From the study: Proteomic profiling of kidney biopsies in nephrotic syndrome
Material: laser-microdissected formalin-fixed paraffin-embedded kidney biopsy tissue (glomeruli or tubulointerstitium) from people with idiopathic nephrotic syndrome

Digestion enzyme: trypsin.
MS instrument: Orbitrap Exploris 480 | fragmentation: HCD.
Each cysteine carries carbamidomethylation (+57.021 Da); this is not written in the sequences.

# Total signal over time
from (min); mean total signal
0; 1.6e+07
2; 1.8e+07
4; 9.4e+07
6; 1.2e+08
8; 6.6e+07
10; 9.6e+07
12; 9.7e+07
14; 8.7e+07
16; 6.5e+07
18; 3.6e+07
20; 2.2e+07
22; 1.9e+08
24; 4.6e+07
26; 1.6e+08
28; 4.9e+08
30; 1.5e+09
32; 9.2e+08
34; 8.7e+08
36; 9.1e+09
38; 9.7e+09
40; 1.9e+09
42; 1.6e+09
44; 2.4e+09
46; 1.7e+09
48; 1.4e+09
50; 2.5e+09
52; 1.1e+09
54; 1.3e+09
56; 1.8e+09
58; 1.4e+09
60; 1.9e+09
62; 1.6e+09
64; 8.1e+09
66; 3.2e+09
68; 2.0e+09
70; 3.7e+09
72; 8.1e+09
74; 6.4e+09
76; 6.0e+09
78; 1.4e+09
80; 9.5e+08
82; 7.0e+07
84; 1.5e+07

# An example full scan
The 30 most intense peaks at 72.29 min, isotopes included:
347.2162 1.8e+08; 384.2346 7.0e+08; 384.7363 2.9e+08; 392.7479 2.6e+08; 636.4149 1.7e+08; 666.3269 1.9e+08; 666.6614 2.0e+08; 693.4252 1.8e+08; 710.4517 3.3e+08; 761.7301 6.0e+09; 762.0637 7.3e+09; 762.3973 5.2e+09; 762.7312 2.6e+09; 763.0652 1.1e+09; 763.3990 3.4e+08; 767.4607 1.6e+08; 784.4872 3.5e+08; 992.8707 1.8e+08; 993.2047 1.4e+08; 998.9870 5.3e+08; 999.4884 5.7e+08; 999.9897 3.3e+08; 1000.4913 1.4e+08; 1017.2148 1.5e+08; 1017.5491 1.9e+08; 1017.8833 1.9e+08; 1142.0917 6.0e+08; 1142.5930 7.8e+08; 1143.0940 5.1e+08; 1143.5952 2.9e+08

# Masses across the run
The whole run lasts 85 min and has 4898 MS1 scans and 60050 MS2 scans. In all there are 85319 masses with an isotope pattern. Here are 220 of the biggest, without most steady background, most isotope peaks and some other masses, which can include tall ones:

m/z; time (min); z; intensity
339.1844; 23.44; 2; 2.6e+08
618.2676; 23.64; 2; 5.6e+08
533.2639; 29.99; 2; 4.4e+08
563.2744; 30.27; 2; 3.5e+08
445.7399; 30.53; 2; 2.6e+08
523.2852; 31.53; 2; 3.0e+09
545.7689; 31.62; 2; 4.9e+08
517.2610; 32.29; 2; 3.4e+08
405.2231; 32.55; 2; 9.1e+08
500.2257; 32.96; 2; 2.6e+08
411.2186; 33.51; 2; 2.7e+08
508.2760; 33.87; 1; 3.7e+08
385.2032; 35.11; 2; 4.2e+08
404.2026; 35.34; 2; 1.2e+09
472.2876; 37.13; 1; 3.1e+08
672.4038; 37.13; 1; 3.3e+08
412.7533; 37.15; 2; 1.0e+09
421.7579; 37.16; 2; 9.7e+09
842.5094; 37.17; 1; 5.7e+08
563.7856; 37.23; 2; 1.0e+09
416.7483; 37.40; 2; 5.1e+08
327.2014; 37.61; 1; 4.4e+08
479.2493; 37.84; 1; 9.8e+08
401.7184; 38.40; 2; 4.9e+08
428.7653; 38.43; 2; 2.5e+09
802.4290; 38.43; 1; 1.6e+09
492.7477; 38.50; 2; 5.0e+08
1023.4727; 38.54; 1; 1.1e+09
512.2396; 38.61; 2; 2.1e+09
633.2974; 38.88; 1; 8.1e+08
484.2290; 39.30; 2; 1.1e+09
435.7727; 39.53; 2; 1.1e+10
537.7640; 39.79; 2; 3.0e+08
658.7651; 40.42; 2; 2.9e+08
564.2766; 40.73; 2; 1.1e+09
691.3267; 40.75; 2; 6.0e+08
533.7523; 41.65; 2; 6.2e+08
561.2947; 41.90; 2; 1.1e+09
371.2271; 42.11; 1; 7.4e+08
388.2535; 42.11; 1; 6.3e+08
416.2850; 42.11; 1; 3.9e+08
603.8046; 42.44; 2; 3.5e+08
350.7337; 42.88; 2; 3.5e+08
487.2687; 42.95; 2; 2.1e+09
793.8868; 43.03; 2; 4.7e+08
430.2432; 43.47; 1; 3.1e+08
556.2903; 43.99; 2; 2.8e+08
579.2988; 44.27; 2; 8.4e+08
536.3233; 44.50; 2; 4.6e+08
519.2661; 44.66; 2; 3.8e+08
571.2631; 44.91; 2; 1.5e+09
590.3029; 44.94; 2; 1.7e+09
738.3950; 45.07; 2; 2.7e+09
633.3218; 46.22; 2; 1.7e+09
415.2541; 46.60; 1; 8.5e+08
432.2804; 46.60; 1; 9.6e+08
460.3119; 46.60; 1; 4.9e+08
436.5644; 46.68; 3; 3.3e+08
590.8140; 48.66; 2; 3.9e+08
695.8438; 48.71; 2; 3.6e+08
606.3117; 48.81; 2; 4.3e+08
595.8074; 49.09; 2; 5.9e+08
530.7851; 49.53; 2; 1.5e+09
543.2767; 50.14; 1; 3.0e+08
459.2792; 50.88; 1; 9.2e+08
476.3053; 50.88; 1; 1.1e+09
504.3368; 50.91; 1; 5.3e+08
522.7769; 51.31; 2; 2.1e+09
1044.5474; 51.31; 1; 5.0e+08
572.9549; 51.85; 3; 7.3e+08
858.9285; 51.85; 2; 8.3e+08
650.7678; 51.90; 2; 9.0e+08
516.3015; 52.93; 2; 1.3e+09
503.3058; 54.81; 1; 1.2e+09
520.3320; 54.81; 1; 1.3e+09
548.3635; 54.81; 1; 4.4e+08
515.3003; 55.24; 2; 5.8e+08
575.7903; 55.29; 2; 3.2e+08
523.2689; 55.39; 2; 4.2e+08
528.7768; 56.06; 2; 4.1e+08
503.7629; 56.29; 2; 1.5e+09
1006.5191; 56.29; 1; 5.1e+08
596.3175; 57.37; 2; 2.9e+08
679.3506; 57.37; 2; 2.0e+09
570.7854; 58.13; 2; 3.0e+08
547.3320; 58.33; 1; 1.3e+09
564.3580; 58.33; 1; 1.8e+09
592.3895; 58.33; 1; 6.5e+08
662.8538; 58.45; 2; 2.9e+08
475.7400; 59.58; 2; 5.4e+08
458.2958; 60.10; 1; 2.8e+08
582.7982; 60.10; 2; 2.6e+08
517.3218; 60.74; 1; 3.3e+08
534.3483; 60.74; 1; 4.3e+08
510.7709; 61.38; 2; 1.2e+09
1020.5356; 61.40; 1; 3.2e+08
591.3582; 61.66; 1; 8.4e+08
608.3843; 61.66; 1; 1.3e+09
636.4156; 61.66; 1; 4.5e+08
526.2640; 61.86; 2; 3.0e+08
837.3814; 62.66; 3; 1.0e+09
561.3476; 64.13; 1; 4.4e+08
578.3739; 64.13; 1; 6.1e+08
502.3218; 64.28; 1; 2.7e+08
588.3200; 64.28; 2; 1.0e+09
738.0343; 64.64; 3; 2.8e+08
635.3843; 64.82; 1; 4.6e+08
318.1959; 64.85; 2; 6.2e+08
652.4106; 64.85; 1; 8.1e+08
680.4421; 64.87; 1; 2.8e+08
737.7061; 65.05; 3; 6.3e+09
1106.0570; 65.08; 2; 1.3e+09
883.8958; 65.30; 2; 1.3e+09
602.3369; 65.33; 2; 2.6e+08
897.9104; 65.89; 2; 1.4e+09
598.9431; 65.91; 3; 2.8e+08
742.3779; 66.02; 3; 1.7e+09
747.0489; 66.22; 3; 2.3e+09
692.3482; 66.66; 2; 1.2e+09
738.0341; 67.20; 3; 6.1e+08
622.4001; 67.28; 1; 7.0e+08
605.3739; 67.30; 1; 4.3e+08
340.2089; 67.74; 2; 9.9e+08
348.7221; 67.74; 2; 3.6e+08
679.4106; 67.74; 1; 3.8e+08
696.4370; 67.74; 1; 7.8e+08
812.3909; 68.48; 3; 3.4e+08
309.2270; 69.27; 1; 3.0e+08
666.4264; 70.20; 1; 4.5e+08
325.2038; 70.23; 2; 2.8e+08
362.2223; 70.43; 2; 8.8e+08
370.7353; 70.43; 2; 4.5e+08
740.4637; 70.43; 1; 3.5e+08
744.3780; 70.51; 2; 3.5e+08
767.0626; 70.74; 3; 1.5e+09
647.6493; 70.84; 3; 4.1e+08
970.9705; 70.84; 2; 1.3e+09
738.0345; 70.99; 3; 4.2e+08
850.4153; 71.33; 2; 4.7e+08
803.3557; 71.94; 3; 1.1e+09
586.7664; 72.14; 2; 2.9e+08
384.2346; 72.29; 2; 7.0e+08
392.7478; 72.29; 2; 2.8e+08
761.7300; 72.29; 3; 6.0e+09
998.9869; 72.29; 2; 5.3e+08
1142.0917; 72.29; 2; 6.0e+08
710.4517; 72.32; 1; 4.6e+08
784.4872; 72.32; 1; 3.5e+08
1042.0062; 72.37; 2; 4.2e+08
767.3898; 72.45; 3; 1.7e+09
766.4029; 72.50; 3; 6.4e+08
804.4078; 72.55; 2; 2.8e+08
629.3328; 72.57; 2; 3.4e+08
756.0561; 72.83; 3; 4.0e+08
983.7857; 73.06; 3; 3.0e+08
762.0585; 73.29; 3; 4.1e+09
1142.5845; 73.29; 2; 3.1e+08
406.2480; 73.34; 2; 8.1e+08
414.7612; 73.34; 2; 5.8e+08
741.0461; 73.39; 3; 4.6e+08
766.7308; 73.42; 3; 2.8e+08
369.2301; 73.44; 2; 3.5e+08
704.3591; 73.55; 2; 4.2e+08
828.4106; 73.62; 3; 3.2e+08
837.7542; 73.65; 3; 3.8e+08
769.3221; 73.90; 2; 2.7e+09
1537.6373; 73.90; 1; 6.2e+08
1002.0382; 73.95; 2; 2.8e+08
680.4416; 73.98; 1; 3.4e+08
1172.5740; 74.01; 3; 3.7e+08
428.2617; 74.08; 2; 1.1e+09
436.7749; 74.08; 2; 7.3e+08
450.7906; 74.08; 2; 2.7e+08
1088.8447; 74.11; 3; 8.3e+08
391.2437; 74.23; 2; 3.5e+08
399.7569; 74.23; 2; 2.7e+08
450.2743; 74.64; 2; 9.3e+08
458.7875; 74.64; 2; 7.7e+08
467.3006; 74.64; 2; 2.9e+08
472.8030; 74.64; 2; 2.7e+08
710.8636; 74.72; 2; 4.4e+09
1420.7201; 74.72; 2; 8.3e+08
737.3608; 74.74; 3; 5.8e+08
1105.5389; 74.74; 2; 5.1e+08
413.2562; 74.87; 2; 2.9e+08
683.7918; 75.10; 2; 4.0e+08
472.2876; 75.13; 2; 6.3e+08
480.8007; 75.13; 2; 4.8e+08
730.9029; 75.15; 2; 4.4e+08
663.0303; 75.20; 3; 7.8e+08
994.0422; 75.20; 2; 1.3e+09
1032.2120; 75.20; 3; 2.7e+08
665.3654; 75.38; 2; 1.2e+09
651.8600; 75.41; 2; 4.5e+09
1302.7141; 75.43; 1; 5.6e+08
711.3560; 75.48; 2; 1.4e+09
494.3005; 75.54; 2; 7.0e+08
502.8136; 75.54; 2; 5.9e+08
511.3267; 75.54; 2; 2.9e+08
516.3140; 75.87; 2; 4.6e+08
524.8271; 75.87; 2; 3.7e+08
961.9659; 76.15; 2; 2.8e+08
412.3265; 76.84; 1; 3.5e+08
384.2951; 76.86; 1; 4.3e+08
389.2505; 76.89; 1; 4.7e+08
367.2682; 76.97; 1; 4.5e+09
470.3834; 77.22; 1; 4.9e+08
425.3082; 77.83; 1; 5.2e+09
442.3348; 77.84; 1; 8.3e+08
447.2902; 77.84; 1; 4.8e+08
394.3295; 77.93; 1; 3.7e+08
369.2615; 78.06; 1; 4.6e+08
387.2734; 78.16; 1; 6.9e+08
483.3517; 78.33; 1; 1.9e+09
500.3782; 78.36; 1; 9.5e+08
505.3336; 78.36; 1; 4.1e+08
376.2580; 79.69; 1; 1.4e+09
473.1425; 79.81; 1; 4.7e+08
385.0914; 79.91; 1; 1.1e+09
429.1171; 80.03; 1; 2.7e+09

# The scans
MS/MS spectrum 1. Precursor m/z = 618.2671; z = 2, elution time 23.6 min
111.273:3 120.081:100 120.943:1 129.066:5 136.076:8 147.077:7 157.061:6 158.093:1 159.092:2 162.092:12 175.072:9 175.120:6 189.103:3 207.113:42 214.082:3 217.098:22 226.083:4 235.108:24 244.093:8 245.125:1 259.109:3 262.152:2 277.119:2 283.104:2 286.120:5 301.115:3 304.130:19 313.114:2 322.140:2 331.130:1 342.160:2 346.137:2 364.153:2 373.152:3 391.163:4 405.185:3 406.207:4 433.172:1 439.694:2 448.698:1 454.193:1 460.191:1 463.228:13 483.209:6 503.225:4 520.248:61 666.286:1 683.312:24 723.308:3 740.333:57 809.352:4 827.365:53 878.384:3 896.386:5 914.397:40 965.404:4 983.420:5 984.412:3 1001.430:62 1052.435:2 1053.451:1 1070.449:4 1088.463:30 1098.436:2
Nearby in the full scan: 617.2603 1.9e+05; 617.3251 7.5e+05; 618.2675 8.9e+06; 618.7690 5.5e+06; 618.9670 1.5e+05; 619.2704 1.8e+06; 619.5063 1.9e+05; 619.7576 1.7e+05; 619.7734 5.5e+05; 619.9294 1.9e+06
Peak annotations: 175.120 -> y1; 262.152 -> y2; 406.207 -> y4; 463.228 -> y5; 520.248 -> y6; 683.312 -> y7; 342.160 -> y7^2+; 740.333 -> y8; 827.365 -> y9; 914.397 -> y10; 1001.430 -> y11; 1088.463 -> y12; 235.108 -> b2; 322.140 -> b3; 158.093 -> y1-17; 245.125 -> y2-17; 503.225 -> y6-17; 666.286 -> y7-17; 723.308 -> y8-17; 809.352 -> y9-18; 405.185 -> y9-18^2+; 896.386 -> y10-18; 448.698 -> y10-18^2+; 983.420 -> y11-18; 984.412 -> y11-17; 1070.449 -> y12-18; 217.098 -> b2-18; 304.130 -> b3-18; 391.163 -> b4-18; 207.113 -> a2; 147.077 -> int(SS-28); 157.061 -> int(SS-18); 175.072 -> int(SS); 120.081 -> Imm-F; 136.076 -> Imm-Y
Hits:
#1 FSSSSGYGGGSSR (firm, 99%)

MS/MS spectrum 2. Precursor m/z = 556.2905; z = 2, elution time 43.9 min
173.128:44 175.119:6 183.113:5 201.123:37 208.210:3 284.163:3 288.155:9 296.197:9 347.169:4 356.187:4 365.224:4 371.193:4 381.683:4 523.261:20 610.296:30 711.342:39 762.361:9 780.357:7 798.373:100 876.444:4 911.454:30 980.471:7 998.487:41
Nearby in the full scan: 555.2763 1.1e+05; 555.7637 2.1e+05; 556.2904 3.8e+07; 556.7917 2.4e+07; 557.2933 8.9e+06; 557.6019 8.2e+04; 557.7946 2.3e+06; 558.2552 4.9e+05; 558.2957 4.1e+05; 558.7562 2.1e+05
Peak annotations: 175.119 -> y1; 523.261 -> y5; 610.296 -> y6; 711.342 -> y7; 798.373 -> y8; 911.454 -> y9; 998.487 -> y10; 201.123 -> b2; 347.169 -> y7-18^2+; 780.357 -> y8-18; 980.471 -> y10-18; 183.113 -> b2-18; 296.197 -> b3-18; 173.128 -> a2; 288.155 -> int(SIS)
Hits:
#1 ISISTSGGSFR (firm, 99%)

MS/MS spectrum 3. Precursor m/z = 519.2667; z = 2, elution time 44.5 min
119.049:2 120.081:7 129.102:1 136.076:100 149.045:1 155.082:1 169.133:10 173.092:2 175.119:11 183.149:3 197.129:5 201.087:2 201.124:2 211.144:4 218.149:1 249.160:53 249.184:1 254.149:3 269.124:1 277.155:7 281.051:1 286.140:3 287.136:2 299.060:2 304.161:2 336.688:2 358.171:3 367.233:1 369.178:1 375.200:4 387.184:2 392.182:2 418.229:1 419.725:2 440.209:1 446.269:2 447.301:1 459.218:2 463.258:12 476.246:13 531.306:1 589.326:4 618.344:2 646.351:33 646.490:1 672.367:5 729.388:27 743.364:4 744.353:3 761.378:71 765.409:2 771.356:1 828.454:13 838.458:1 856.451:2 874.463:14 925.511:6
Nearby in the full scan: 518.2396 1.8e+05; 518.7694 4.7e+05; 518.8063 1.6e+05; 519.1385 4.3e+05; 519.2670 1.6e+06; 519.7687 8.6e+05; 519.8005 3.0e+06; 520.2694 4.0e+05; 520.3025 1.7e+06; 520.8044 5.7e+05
Peak annotations: 175.119 -> y1; 304.161 -> y2; 375.200 -> y3; 476.246 -> y4; 589.326 -> y5; 646.351 -> y6; 761.378 -> y7; 874.463 -> y8; 277.155 -> b2; 392.182 -> b3; 287.136 -> y2-17; 358.171 -> y3-17; 459.218 -> y4-17; 743.364 -> y7-18; 744.353 -> y7-17; 856.451 -> y8-18; 249.160 -> a2; 155.082 -> int(TA-18); 173.092 -> int(TA); 201.087 -> int(AE); 286.140 -> int(LDG); 387.184 -> int(DGLT); 136.076 -> Imm-Y
Hits:
#1 YLDGLTAER (firm, 99%)
Probable second peptide in the scan: IPVGPETLGR, charge 2, m/z 519.80; its peaks: 211.144 -> b2; 367.233 -> b4; 446.269 -> y4; 672.367 -> y6; 729.388 -> y7; 828.454 -> y8; 925.511 -> y9

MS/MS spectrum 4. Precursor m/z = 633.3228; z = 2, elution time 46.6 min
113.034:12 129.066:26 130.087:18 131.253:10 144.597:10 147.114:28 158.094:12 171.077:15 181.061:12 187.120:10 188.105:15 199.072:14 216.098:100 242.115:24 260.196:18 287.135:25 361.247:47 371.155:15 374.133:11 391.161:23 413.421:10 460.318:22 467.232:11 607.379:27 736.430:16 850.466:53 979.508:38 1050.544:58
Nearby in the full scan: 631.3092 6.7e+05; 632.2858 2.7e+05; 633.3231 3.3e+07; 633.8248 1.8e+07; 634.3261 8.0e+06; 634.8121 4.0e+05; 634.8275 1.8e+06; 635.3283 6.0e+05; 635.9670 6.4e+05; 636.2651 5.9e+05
Peak annotations: 147.114 -> y1; 260.196 -> y2; 361.247 -> y3; 460.318 -> y4; 607.379 -> y5; 736.430 -> y6; 850.466 -> y7; 979.508 -> y8; 1050.544 -> y9; 216.098 -> b2; 287.135 -> b3; 130.087 -> y1-17; 199.072 -> b2-17; 188.105 -> a2; 391.161 -> int(NEF)
Hits:
#1 TNAENEFVTIK (firm, 99%)

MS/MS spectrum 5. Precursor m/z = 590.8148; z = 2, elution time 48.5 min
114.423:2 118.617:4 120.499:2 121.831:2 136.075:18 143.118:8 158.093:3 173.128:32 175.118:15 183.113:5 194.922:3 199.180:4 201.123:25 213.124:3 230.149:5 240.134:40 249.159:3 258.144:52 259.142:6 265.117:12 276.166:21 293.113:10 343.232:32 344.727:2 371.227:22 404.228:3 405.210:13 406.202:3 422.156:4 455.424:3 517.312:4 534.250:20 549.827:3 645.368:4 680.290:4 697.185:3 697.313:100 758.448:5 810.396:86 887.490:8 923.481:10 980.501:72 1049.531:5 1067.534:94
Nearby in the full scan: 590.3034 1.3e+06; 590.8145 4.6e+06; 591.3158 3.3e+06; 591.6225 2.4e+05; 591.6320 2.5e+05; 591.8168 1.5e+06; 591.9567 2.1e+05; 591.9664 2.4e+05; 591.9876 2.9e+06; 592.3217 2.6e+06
Peak annotations: 175.118 -> y1; 276.166 -> y2; 405.210 -> y3; 534.250 -> y4; 697.313 -> y5; 810.396 -> y6; 923.481 -> y7; 980.501 -> y8; 1067.534 -> y9; 201.123 -> b2; 258.144 -> b3; 371.227 -> b4; 158.093 -> y1-17; 259.142 -> y2-17; 680.290 -> y5-17; 1049.531 -> y9-18; 183.113 -> b2-18; 240.134 -> b3-18; 173.128 -> a2; 230.149 -> a3; 343.232 -> a4; 136.075 -> Imm-Y
Hits:
#1 ISGLIYEETR (firm, 99%)
Probable second peptide in the scan: YEELQITAGR, charge 2, m/z 590.30; its peaks: 293.113 -> b2; 422.156 -> b3; 645.368 -> y6; 758.448 -> y7; 887.490 -> y8

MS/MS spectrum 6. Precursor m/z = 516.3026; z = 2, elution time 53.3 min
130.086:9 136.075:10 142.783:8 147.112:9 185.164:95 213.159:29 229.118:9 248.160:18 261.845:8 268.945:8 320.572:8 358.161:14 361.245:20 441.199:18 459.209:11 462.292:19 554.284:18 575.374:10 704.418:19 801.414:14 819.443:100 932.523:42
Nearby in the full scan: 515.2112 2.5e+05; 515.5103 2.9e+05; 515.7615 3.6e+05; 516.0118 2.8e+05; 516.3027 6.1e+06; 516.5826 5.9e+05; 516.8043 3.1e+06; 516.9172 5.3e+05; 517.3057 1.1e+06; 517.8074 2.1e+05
Peak annotations: 147.112 -> y1; 248.160 -> y2; 361.245 -> y3; 462.292 -> y4; 575.374 -> y5; 704.418 -> y6; 819.443 -> y7; 932.523 -> y8; 213.159 -> b2; 130.086 -> y1-17; 185.164 -> a2; 229.118 -> int(LD); 358.161 -> int(LDE); 459.209 -> int(DELT)
Hits:
#1 VLDELTLTK (firm, 99%)

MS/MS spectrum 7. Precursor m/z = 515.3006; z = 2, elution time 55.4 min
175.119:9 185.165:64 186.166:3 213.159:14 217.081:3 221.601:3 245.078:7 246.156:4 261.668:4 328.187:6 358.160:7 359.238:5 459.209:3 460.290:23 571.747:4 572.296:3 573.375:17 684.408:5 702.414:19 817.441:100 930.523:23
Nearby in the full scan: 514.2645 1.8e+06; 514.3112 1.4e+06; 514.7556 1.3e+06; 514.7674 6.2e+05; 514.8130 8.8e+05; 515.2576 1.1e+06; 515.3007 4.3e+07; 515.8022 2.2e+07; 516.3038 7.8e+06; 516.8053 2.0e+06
Peak annotations: 175.119 -> y1; 246.156 -> y2; 359.238 -> y3; 460.290 -> y4; 573.375 -> y5; 702.414 -> y6; 817.441 -> y7; 930.523 -> y8; 213.159 -> b2; 328.187 -> b3; 684.408 -> y6-18; 185.165 -> a2; 217.081 -> int(DE-28); 245.078 -> int(DE); 358.160 -> int(LDE); 459.209 -> int(DELT); 186.166 -> a2 13C
Hits:
#1 VLDELTLAR (firm, 99%)

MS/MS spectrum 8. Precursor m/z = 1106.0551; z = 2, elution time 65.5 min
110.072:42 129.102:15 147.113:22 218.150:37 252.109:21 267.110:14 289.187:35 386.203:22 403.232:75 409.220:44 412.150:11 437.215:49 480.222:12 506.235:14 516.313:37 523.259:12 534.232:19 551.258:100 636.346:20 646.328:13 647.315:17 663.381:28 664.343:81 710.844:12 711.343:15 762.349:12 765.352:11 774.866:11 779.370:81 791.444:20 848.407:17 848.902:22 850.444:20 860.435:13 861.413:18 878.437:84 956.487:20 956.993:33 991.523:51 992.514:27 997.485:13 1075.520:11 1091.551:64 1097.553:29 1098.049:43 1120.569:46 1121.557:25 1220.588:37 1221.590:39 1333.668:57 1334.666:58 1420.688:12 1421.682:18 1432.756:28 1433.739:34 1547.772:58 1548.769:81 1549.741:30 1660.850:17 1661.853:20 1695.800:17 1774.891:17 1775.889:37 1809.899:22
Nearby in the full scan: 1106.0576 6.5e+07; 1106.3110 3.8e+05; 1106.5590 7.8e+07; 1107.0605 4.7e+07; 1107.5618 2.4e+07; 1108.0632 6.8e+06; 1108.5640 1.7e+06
Peak annotations: 147.113 -> y1; 218.150 -> y2; 289.187 -> y3; 403.232 -> y4; 516.313 -> y5; 663.381 -> y6; 791.444 -> y7; 1091.551 -> y10; 1220.588 -> y11; 1333.668 -> y12; 1432.756 -> y13; 1547.772 -> y14; 1660.850 -> y15; 1774.891 -> y16; 956.487 -> y17^2+; 437.215 -> b4; 551.258 -> b5; 664.343 -> b6; 779.370 -> b7; 878.437 -> b8; 991.523 -> b9; 1120.569 -> b10; 646.328 -> b12^2+; 1420.688 -> b13; 710.844 -> b13^2+; 774.866 -> b14^2+; 1695.800 -> b15; 848.407 -> b15^2+; 997.485 -> b18^2+; 129.102 -> y1-18; 386.203 -> y4-17; 534.232 -> b5-17; 647.315 -> b6-17; 762.349 -> b7-17; 860.435 -> b8-18; 861.413 -> b8-17; 409.220 -> a4; 636.346 -> a6; 850.444 -> a8; 1097.553 -> precursor-17^2+; 252.109 -> int(HN); 267.110 -> int(EH); 480.222 -> int(HNID); 110.072 -> Imm-H; 711.343 -> b13^2+ 13C; 848.902 -> b15^2+ 13C; 956.993 -> y17^2+ 13C; 1098.049 -> precursor-17^2+ 13C; 1221.590 -> y11 13C; 1334.666 -> y12 13C; 1421.682 -> b13 13C; 1548.769 -> y14 13C; 1661.853 -> y15 13C
Hits:
#1 LGEHNIDVLEGNEQFINAAK (firm, 99%)

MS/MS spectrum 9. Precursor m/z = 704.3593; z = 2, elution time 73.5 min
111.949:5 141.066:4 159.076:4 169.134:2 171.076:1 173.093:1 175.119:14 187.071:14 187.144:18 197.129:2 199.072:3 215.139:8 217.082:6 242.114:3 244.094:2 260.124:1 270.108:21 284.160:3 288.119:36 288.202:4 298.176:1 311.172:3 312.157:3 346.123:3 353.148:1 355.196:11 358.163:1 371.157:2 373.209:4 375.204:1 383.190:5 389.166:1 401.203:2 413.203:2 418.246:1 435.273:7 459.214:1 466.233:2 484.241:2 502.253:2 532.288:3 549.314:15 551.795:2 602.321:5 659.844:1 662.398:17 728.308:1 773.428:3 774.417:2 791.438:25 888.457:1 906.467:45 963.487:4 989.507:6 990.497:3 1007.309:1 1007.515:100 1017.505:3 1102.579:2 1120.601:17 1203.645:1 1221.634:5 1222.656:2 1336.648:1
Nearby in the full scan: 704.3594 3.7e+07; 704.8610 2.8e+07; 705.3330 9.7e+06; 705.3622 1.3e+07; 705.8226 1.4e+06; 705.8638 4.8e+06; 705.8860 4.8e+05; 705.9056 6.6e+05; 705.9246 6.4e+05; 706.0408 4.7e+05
Peak annotations: 175.119 -> y1; 288.202 -> y2; 435.273 -> y3; 549.314 -> y4; 662.398 -> y5; 791.438 -> y6; 906.467 -> y7; 1007.515 -> y8; 1120.601 -> y9; 187.071 -> b2; 288.119 -> b3; 401.203 -> b4; 502.253 -> b5; 418.246 -> y3-17; 532.288 -> y4-17; 773.428 -> y6-18; 774.417 -> y6-17; 888.457 -> y7-18; 989.507 -> y8-18; 990.497 -> y8-17; 1102.579 -> y9-18; 551.795 -> y9-18^2+; 1203.645 -> y10-18; 602.321 -> y10-18^2+; 270.108 -> b3-18; 383.190 -> b4-18; 484.241 -> b5-18; 728.308 -> b7-18; 159.076 -> a2; 260.124 -> a3; 373.209 -> a4; 187.144 -> int(TL-28); 197.129 -> int(TL-18); 199.072 -> int(DT-18); 215.139 -> int(TL); 217.082 -> int(DT); 346.123 -> int(TDE); 358.163 -> int(DEI); 375.204 -> int(INF)
Hits:
#1 ADTLTDEINFLR (firm, 99%)

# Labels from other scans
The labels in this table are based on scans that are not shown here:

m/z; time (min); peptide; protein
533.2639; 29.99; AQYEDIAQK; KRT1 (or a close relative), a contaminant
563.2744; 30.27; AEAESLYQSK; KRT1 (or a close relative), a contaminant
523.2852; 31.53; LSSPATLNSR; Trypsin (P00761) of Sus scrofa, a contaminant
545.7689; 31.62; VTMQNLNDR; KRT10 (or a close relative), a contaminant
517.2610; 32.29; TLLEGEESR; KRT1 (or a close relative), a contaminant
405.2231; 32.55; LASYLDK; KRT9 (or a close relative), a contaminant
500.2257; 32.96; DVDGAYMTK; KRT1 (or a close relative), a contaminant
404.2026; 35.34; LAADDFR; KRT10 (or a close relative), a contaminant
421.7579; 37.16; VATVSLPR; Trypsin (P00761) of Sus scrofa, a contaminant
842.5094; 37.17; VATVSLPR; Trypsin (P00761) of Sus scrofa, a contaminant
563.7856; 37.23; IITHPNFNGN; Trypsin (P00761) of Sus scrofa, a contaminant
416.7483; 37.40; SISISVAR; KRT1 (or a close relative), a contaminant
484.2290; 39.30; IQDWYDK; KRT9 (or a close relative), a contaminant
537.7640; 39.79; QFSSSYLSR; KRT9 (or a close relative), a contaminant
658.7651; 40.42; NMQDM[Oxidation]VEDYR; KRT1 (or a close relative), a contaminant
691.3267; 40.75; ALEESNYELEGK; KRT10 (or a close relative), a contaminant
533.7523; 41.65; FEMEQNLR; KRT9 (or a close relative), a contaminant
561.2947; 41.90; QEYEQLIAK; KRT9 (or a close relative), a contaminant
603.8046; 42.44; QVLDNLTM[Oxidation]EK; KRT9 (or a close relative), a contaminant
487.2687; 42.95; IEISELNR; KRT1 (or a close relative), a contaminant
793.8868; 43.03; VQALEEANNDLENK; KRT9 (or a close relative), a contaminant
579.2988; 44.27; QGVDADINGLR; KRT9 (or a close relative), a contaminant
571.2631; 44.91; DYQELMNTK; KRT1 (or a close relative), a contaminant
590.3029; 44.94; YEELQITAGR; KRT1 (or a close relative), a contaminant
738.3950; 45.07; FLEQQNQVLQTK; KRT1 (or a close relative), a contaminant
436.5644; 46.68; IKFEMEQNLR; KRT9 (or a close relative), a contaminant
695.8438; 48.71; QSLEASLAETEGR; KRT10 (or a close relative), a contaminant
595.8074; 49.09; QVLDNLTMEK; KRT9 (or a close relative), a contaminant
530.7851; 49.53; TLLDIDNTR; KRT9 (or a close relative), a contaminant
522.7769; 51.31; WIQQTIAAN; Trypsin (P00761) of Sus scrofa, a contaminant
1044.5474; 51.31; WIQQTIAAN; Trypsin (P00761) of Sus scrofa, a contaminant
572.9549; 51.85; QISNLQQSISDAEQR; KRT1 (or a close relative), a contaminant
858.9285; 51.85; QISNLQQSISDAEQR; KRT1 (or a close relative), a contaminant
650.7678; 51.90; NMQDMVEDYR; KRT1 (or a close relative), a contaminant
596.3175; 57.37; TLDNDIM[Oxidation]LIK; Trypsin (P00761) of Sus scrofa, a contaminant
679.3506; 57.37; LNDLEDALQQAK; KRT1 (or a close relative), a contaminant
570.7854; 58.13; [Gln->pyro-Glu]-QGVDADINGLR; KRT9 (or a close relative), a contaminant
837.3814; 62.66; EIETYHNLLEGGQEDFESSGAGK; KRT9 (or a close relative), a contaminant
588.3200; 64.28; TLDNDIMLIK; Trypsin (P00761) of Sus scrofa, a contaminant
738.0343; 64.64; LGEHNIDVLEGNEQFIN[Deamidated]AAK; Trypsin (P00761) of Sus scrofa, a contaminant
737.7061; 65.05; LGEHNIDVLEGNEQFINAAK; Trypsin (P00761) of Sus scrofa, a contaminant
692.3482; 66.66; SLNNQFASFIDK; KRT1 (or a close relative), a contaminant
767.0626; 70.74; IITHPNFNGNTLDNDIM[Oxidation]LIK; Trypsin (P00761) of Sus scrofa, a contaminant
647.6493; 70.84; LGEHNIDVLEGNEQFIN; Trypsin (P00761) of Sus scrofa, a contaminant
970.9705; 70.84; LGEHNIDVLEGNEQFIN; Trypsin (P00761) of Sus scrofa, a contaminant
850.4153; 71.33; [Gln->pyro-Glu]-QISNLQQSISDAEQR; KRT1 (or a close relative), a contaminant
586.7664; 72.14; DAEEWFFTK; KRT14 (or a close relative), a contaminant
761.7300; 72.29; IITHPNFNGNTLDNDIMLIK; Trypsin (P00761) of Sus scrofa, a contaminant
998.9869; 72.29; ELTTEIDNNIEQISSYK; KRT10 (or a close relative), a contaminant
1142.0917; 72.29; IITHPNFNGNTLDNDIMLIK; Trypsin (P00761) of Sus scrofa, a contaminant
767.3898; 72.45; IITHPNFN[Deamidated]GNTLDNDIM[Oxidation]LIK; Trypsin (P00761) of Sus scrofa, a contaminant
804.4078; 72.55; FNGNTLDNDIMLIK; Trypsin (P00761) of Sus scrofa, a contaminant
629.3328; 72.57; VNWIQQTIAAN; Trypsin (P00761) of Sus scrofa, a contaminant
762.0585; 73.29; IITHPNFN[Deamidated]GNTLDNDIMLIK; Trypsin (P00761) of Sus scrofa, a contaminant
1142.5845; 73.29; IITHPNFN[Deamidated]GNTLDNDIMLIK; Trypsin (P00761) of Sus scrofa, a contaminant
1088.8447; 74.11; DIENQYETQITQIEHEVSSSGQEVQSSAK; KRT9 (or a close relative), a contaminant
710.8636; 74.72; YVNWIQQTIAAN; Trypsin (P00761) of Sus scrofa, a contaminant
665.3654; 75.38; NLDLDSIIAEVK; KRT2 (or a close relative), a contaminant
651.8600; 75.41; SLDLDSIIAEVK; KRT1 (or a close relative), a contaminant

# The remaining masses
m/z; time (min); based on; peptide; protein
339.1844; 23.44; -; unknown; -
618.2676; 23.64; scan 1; FSSSSGYGGGSSR; KRT9 (or a close relative), a contaminant
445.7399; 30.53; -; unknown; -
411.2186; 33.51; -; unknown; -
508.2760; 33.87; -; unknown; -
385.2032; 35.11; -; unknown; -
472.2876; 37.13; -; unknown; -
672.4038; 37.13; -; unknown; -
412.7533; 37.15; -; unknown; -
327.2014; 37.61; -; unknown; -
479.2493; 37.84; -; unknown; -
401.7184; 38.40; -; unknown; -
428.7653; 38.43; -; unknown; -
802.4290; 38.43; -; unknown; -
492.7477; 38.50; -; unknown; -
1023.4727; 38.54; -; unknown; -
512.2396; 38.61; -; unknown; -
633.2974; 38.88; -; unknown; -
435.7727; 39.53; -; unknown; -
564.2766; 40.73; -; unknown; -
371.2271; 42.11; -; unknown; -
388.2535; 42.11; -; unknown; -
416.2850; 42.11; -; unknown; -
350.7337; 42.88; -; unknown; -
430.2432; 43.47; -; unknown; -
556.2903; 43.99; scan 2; ISISTSGGSFR; KRT5 (or a close relative), a contaminant
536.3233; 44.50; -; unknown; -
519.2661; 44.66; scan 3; YLDGLTAER; KRT2 (or a close relative), a contaminant
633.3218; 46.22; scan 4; TNAENEFVTIK; KRT1 (or a close relative), a contaminant
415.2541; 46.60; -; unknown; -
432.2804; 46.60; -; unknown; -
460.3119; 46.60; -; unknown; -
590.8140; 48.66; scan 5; ISGLIYEETR; H4C1
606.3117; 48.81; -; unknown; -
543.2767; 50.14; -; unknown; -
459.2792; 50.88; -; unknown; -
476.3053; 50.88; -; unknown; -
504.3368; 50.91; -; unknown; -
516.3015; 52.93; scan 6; VLDELTLTK; KRT10 (or a close relative), a contaminant
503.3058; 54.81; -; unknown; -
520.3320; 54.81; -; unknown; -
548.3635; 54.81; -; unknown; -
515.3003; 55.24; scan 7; VLDELTLAR; KRT14 (or a close relative), a contaminant
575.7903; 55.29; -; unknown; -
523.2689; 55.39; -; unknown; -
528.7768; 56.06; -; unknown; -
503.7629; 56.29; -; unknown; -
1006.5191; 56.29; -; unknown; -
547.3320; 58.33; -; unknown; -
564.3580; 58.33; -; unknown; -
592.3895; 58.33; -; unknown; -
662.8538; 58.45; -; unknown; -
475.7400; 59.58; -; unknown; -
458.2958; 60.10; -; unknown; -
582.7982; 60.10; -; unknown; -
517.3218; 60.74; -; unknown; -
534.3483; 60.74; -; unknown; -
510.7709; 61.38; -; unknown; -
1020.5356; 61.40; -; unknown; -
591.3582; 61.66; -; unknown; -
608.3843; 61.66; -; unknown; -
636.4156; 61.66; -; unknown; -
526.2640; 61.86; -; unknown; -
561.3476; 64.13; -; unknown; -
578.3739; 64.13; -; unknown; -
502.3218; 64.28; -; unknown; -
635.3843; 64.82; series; probably an ethoxylated polymer, in a series 44.026 Da apart in neutral mass; -
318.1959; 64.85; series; probably an ethoxylated polymer, in a series 44.026 Da apart in neutral mass; -
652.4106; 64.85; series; probably an ethoxylated polymer, in a series 44.026 Da apart in neutral mass; -
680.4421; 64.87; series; probably an ethoxylated polymer, in a series 44.026 Da apart in neutral mass; -
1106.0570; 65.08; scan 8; LGEHNIDVLEGNEQFINAAK; Trypsin (P00761) of Sus scrofa, a contaminant
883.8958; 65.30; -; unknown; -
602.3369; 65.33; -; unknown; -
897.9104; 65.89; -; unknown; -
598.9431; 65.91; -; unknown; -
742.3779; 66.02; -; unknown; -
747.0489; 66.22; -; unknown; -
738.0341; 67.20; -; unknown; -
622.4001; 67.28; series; probably an ethoxylated polymer, in a series 44.026 Da apart in neutral mass; -
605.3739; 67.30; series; probably an ethoxylated polymer, in a series 44.026 Da apart in neutral mass; -
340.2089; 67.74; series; probably an ethoxylated polymer, in a series 44.026 Da apart in neutral mass; -
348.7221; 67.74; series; probably an ethoxylated polymer, in a series 44.026 Da apart in neutral mass; -
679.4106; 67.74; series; probably an ethoxylated polymer, in a series 44.026 Da apart in neutral mass; -
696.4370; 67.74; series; probably an ethoxylated polymer, in a series 44.026 Da apart in neutral mass; -
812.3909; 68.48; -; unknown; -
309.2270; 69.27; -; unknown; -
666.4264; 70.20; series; probably an ethoxylated polymer, in a series 44.026 Da apart in neutral mass; -
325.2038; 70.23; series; probably an ethoxylated polymer, in a series 44.026 Da apart in neutral mass; -
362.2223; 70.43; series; probably an ethoxylated polymer, in a series 44.026 Da apart in neutral mass; -
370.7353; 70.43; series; probably an ethoxylated polymer, in a series 44.026 Da apart in neutral mass; -
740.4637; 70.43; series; probably an ethoxylated polymer, in a series 44.026 Da apart in neutral mass; -
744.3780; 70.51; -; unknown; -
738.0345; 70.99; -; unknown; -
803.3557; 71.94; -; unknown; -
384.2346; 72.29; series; probably an ethoxylated polymer, in a series 44.026 Da apart in neutral mass; -
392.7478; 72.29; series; probably an ethoxylated polymer, in a series 44.026 Da apart in neutral mass; -
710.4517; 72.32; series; probably an ethoxylated polymer, in a series 44.026 Da apart in neutral mass; -
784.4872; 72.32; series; probably an ethoxylated polymer, in a series 44.026 Da apart in neutral mass; -
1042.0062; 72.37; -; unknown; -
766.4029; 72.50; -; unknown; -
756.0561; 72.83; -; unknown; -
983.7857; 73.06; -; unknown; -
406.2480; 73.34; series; probably an ethoxylated polymer, in a series 44.026 Da apart in neutral mass; -
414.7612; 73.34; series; probably an ethoxylated polymer, in a series 44.026 Da apart in neutral mass; -
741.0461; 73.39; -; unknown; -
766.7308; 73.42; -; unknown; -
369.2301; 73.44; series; probably an ethoxylated polymer, in a series 44.026 Da apart in neutral mass; -
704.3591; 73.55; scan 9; ADTLTDEINFLR; KRT6B (or a close relative), a contaminant
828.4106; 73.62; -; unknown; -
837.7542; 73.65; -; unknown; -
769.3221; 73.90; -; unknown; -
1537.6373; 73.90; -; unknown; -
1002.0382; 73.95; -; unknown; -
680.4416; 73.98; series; probably an ethoxylated polymer, in a series 44.026 Da apart in neutral mass; -
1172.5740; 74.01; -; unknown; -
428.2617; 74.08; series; probably an ethoxylated polymer, in a series 44.026 Da apart in neutral mass; -
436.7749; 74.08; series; probably an ethoxylated polymer, in a series 44.026 Da apart in neutral mass; -
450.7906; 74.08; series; probably an ethoxylated polymer, in a series 44.026 Da apart in neutral mass; -
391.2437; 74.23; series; probably an ethoxylated polymer, in a series 44.026 Da apart in neutral mass; -
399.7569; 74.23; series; probably an ethoxylated polymer, in a series 44.026 Da apart in neutral mass; -
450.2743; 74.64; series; probably an ethoxylated polymer, in a series 44.026 Da apart in neutral mass; -
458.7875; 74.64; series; probably an ethoxylated polymer, in a series 44.026 Da apart in neutral mass; -
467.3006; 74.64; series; probably an ethoxylated polymer, in a series 44.026 Da apart in neutral mass; -
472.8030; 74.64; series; probably an ethoxylated polymer, in a series 44.026 Da apart in neutral mass; -
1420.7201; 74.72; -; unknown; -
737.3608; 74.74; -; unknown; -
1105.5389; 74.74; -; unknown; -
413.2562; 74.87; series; probably an ethoxylated polymer, in a series 44.026 Da apart in neutral mass; -
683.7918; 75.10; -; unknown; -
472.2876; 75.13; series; probably an ethoxylated polymer, in a series 44.026 Da apart in neutral mass; -
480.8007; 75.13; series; probably an ethoxylated polymer, in a series 44.026 Da apart in neutral mass; -
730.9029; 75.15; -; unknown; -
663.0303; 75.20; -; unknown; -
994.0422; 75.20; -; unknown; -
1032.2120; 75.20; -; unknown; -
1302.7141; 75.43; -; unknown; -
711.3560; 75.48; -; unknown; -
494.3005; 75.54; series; probably an ethoxylated polymer, in a series 44.026 Da apart in neutral mass; -
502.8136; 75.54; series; probably an ethoxylated polymer, in a series 44.026 Da apart in neutral mass; -
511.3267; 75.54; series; probably an ethoxylated polymer, in a series 44.026 Da apart in neutral mass; -
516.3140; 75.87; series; probably an ethoxylated polymer, in a series 44.026 Da apart in neutral mass; -
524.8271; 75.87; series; probably an ethoxylated polymer, in a series 44.026 Da apart in neutral mass; -
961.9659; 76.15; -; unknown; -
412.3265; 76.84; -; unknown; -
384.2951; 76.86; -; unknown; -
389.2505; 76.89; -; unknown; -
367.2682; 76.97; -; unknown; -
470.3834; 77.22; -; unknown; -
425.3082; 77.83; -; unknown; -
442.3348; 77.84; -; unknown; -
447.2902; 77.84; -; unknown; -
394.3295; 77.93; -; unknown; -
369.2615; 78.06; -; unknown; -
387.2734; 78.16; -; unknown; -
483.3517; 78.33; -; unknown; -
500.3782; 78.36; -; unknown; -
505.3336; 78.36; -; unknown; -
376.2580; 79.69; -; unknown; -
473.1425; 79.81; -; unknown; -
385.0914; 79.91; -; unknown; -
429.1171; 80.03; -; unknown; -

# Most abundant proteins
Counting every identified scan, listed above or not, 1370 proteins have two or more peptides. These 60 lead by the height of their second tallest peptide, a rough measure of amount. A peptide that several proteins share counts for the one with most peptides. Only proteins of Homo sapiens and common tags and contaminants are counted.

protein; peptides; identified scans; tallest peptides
Trypsin (P00761, Sus scrofa), a common contaminant; 59; 650; 9.7e+09 6.3e+09 6.0e+09
Keratin, type II cytoskeletal 1 (KRT1, P04264), a common contaminant; 133; 683; 4.5e+09 2.7e+09 2.1e+09
Keratin, type I cytoskeletal 9 (KRT9, P35527), a common contaminant; 119; 694; 1.5e+09 1.3e+09 1.1e+09
Keratin, type I cytoskeletal 10 (KRT10, P13645), a common contaminant; 74; 245; 1.3e+09 1.2e+09 8.1e+08
Keratin, type II cytoskeletal 2 epidermal (KRT2, P35908), a common contaminant; 70; 190; 1.2e+09 3.8e+08 2.5e+08
Keratin, type II cytoskeletal 6B (KRT6B, P04259), a common contaminant; 41; 98; 4.2e+08 3.0e+08 2.0e+08
Keratin, type I cytoskeletal 14 (KRT14, P02533), a common contaminant; 57; 172; 5.8e+08 2.9e+08 2.0e+08
Hemoglobin subunit beta (HBB, P68871); 20; 55; 2.5e+08 2.4e+08 1.4e+08
Keratin, type II cytoskeletal 5 (KRT5, P13647), a common contaminant; 35; 84; 2.8e+08 2.1e+08 1.1e+08
Actin, cytoplasmic 2 (ACTG1, P63261); 51; 136; 2.0e+08 1.8e+08 1.5e+08
Keratin, type II cytoskeletal 6C (KRT6C, P48668) (or a close relative), a common contaminant; 8; 21; 1.7e+08 1.5e+08 3.9e+07
ATP synthase F(1) complex subunit alpha, mitochondrial (ATP5F1A, P25705); 39; 89; 1.4e+08 1.3e+08 9.7e+07
Keratin, type I cytoskeletal 16 (KRT16, P08779), a common contaminant; 36; 90; 2.1e+08 1.2e+08 6.7e+07
Histone H4 (H4C1, P62805); 12; 28; 3.9e+08 1.2e+08 4.6e+07
Hemoglobin subunit alpha (HBA1, P69905); 14; 35; 2.0e+08 1.1e+08 2.6e+07
Fructose-bisphosphate aldolase B (ALDOB, P05062); 46; 95; 1.4e+08 9.2e+07 8.8e+07
Histone H3.3 (H3-3A, P84243) (or a close relative); 11; 22; 1.2e+08 8.9e+07 1.2e+07
Glyceraldehyde-3-phosphate dehydrogenase (GAPDH, P04406); 30; 77; 9.3e+07 8.4e+07 8.3e+07
ATP synthase F(1) complex subunit beta, mitochondrial (ATP5F1B, P06576); 31; 102; 1.2e+08 8.1e+07 6.1e+07
Betaine--homocysteine S-methyltransferase 1 (BHMT, Q93088); 32; 67; 8.1e+07 6.8e+07 2.9e+07
Argininosuccinate synthase (ASS1, P00966); 47; 78; 1.5e+08 6.7e+07 5.0e+07
Albumin (ALB, P02768); 43; 76; 7.1e+07 6.2e+07 3.7e+07
Keratin, type II cytoskeletal 6A (KRT6A, P02538), a common contaminant; 2; 7; 7.4e+07 6.2e+07
Methylmalonate-semialdehyde/malonate-semialdehyde dehydrogenase [acylating], mitochondrial (ALDH6A1, Q02252); 46; 92; 6.0e+07 6.0e+07 5.3e+07
Thioredoxin-dependent peroxide reductase, mitochondrial (PRDX3, P30048); 17; 28; 8.8e+07 5.9e+07 1.9e+07
Peroxiredoxin-1 (PRDX1, Q06830); 15; 26; 8.8e+07 5.9e+07 2.4e+07
Glycine amidinotransferase, mitochondrial (GATM, P50440); 40; 94; 6.9e+07 5.2e+07 4.2e+07
Keratin, type I cytoskeletal 17 (KRT17, Q04695), a common contaminant; 23; 53; 6.6e+07 5.0e+07 3.2e+07
Alpha-enolase (ENO1, P06733); 28; 48; 8.2e+07 4.3e+07 3.6e+07
Phosphoenolpyruvate carboxykinase [GTP], mitochondrial (PCK2, Q16822); 39; 78; 4.9e+07 4.2e+07 3.7e+07
Aminoacylase-1 (ACY1, Q03154); 23; 43; 6.8e+07 4.1e+07 2.4e+07
Histone H2A type 1-B/E (H2AC4, P04908) (or a close relative); 7; 14; 3.3e+08 4.1e+07 3.5e+07
L-lactate dehydrogenase B chain (LDHB, P07195); 21; 41; 4.9e+07 3.9e+07 3.1e+07
Aminopeptidase N (ANPEP, P15144); 46; 81; 6.6e+07 3.8e+07 3.4e+07
3-ketoacyl-CoA thiolase, mitochondrial (ACAA2, P42765); 29; 51; 3.9e+07 3.7e+07 3.4e+07
Histone H2B type 1-D (H2BC5, P58876) (or a close relative); 12; 27; 2.3e+08 3.7e+07 3.2e+07
2-iminobutanoate/2-iminopropanoate deaminase (RIDA, P52758); 9; 13; 4.5e+07 3.6e+07 1.9e+07
Thioredoxin (TXN, P10599); 5; 7; 4.0e+07 3.5e+07 4.1e+06
Hornerin (HRNR, Q86YZ3), a common contaminant; 41; 72; 9.4e+07 3.4e+07 2.7e+07
Glutamate dehydrogenase 1, mitochondrial (GLUD1, P00367); 38; 68; 4.1e+07 3.4e+07 2.1e+07
Tubulin alpha-1C chain (TUBA1C, Q9BQE3); 26; 42; 6.2e+07 3.4e+07 3.2e+07
Aldehyde dehydrogenase, mitochondrial (ALDH2, P05091); 29; 47; 5.5e+07 3.3e+07 2.4e+07
Guanidino acid hydrolase, mitochondrial (AGMAT, Q9BSE5); 12; 23; 4.2e+07 3.0e+07 2.9e+07
60 kDa heat shock protein, mitochondrial (HSPD1, P10809); 30; 51; 3.4e+07 2.9e+07 2.7e+07
Heat shock protein beta-1 (HSPB1, P04792); 16; 35; 3.2e+07 2.9e+07 1.6e+07
Ester hydrolase C11orf54 (C11orf54, Q9H0W9); 16; 25; 3.1e+07 2.9e+07 1.5e+07
Alpha-crystallin B chain (CRYAB, P02511); 10; 24; 3.6e+07 2.8e+07 1.6e+07
Fructose-1,6-bisphosphatase 1 (FBP1, P09467); 25; 49; 4.2e+07 2.7e+07 2.0e+07
Acetyl-CoA acetyltransferase, mitochondrial (ACAT1, P24752); 26; 47; 4.3e+07 2.7e+07 2.6e+07
Isocitrate dehydrogenase [NADP], mitochondrial (IDH2, P48735); 24; 38; 2.9e+07 2.7e+07 1.4e+07
Catalase (CAT, P04040); 24; 33; 3.0e+07 2.6e+07 2.2e+07
Desmoplakin (DSP, P15924); 108; 171; 2.6e+07 2.5e+07 2.4e+07
Triosephosphate isomerase (TPI1, P60174); 21; 42; 2.9e+07 2.5e+07 2.0e+07
Aspartate aminotransferase, mitochondrial (GOT2, P00505); 18; 30; 4.2e+07 2.5e+07 1.7e+07
Ubiquitin-ribosomal protein eL40 fusion protein (UBA52, P62987) (or a close relative); 7; 20; 2.8e+07 2.5e+07 1.4e+06
Glutathione peroxidase 3 (GPX3, P22352); 8; 18; 4.6e+07 2.5e+07 5.6e+06
Acyl-coenzyme A synthetase ACSM2A, mitochondrial (ACSM2A, Q08AH3); 40; 79; 4.8e+07 2.4e+07 2.1e+07
Aldo-keto reductase family 1 member A1 (AKR1A1, P14550); 18; 27; 3.0e+07 2.4e+07 2.0e+07
Sodium/potassium-transporting ATPase subunit alpha-1 (ATP1A1, P05023); 43; 77; 2.4e+07 2.3e+07 2.1e+07
Junction plakoglobin (JUP, P14923); 31; 56; 2.9e+07 2.3e+07 2.1e+07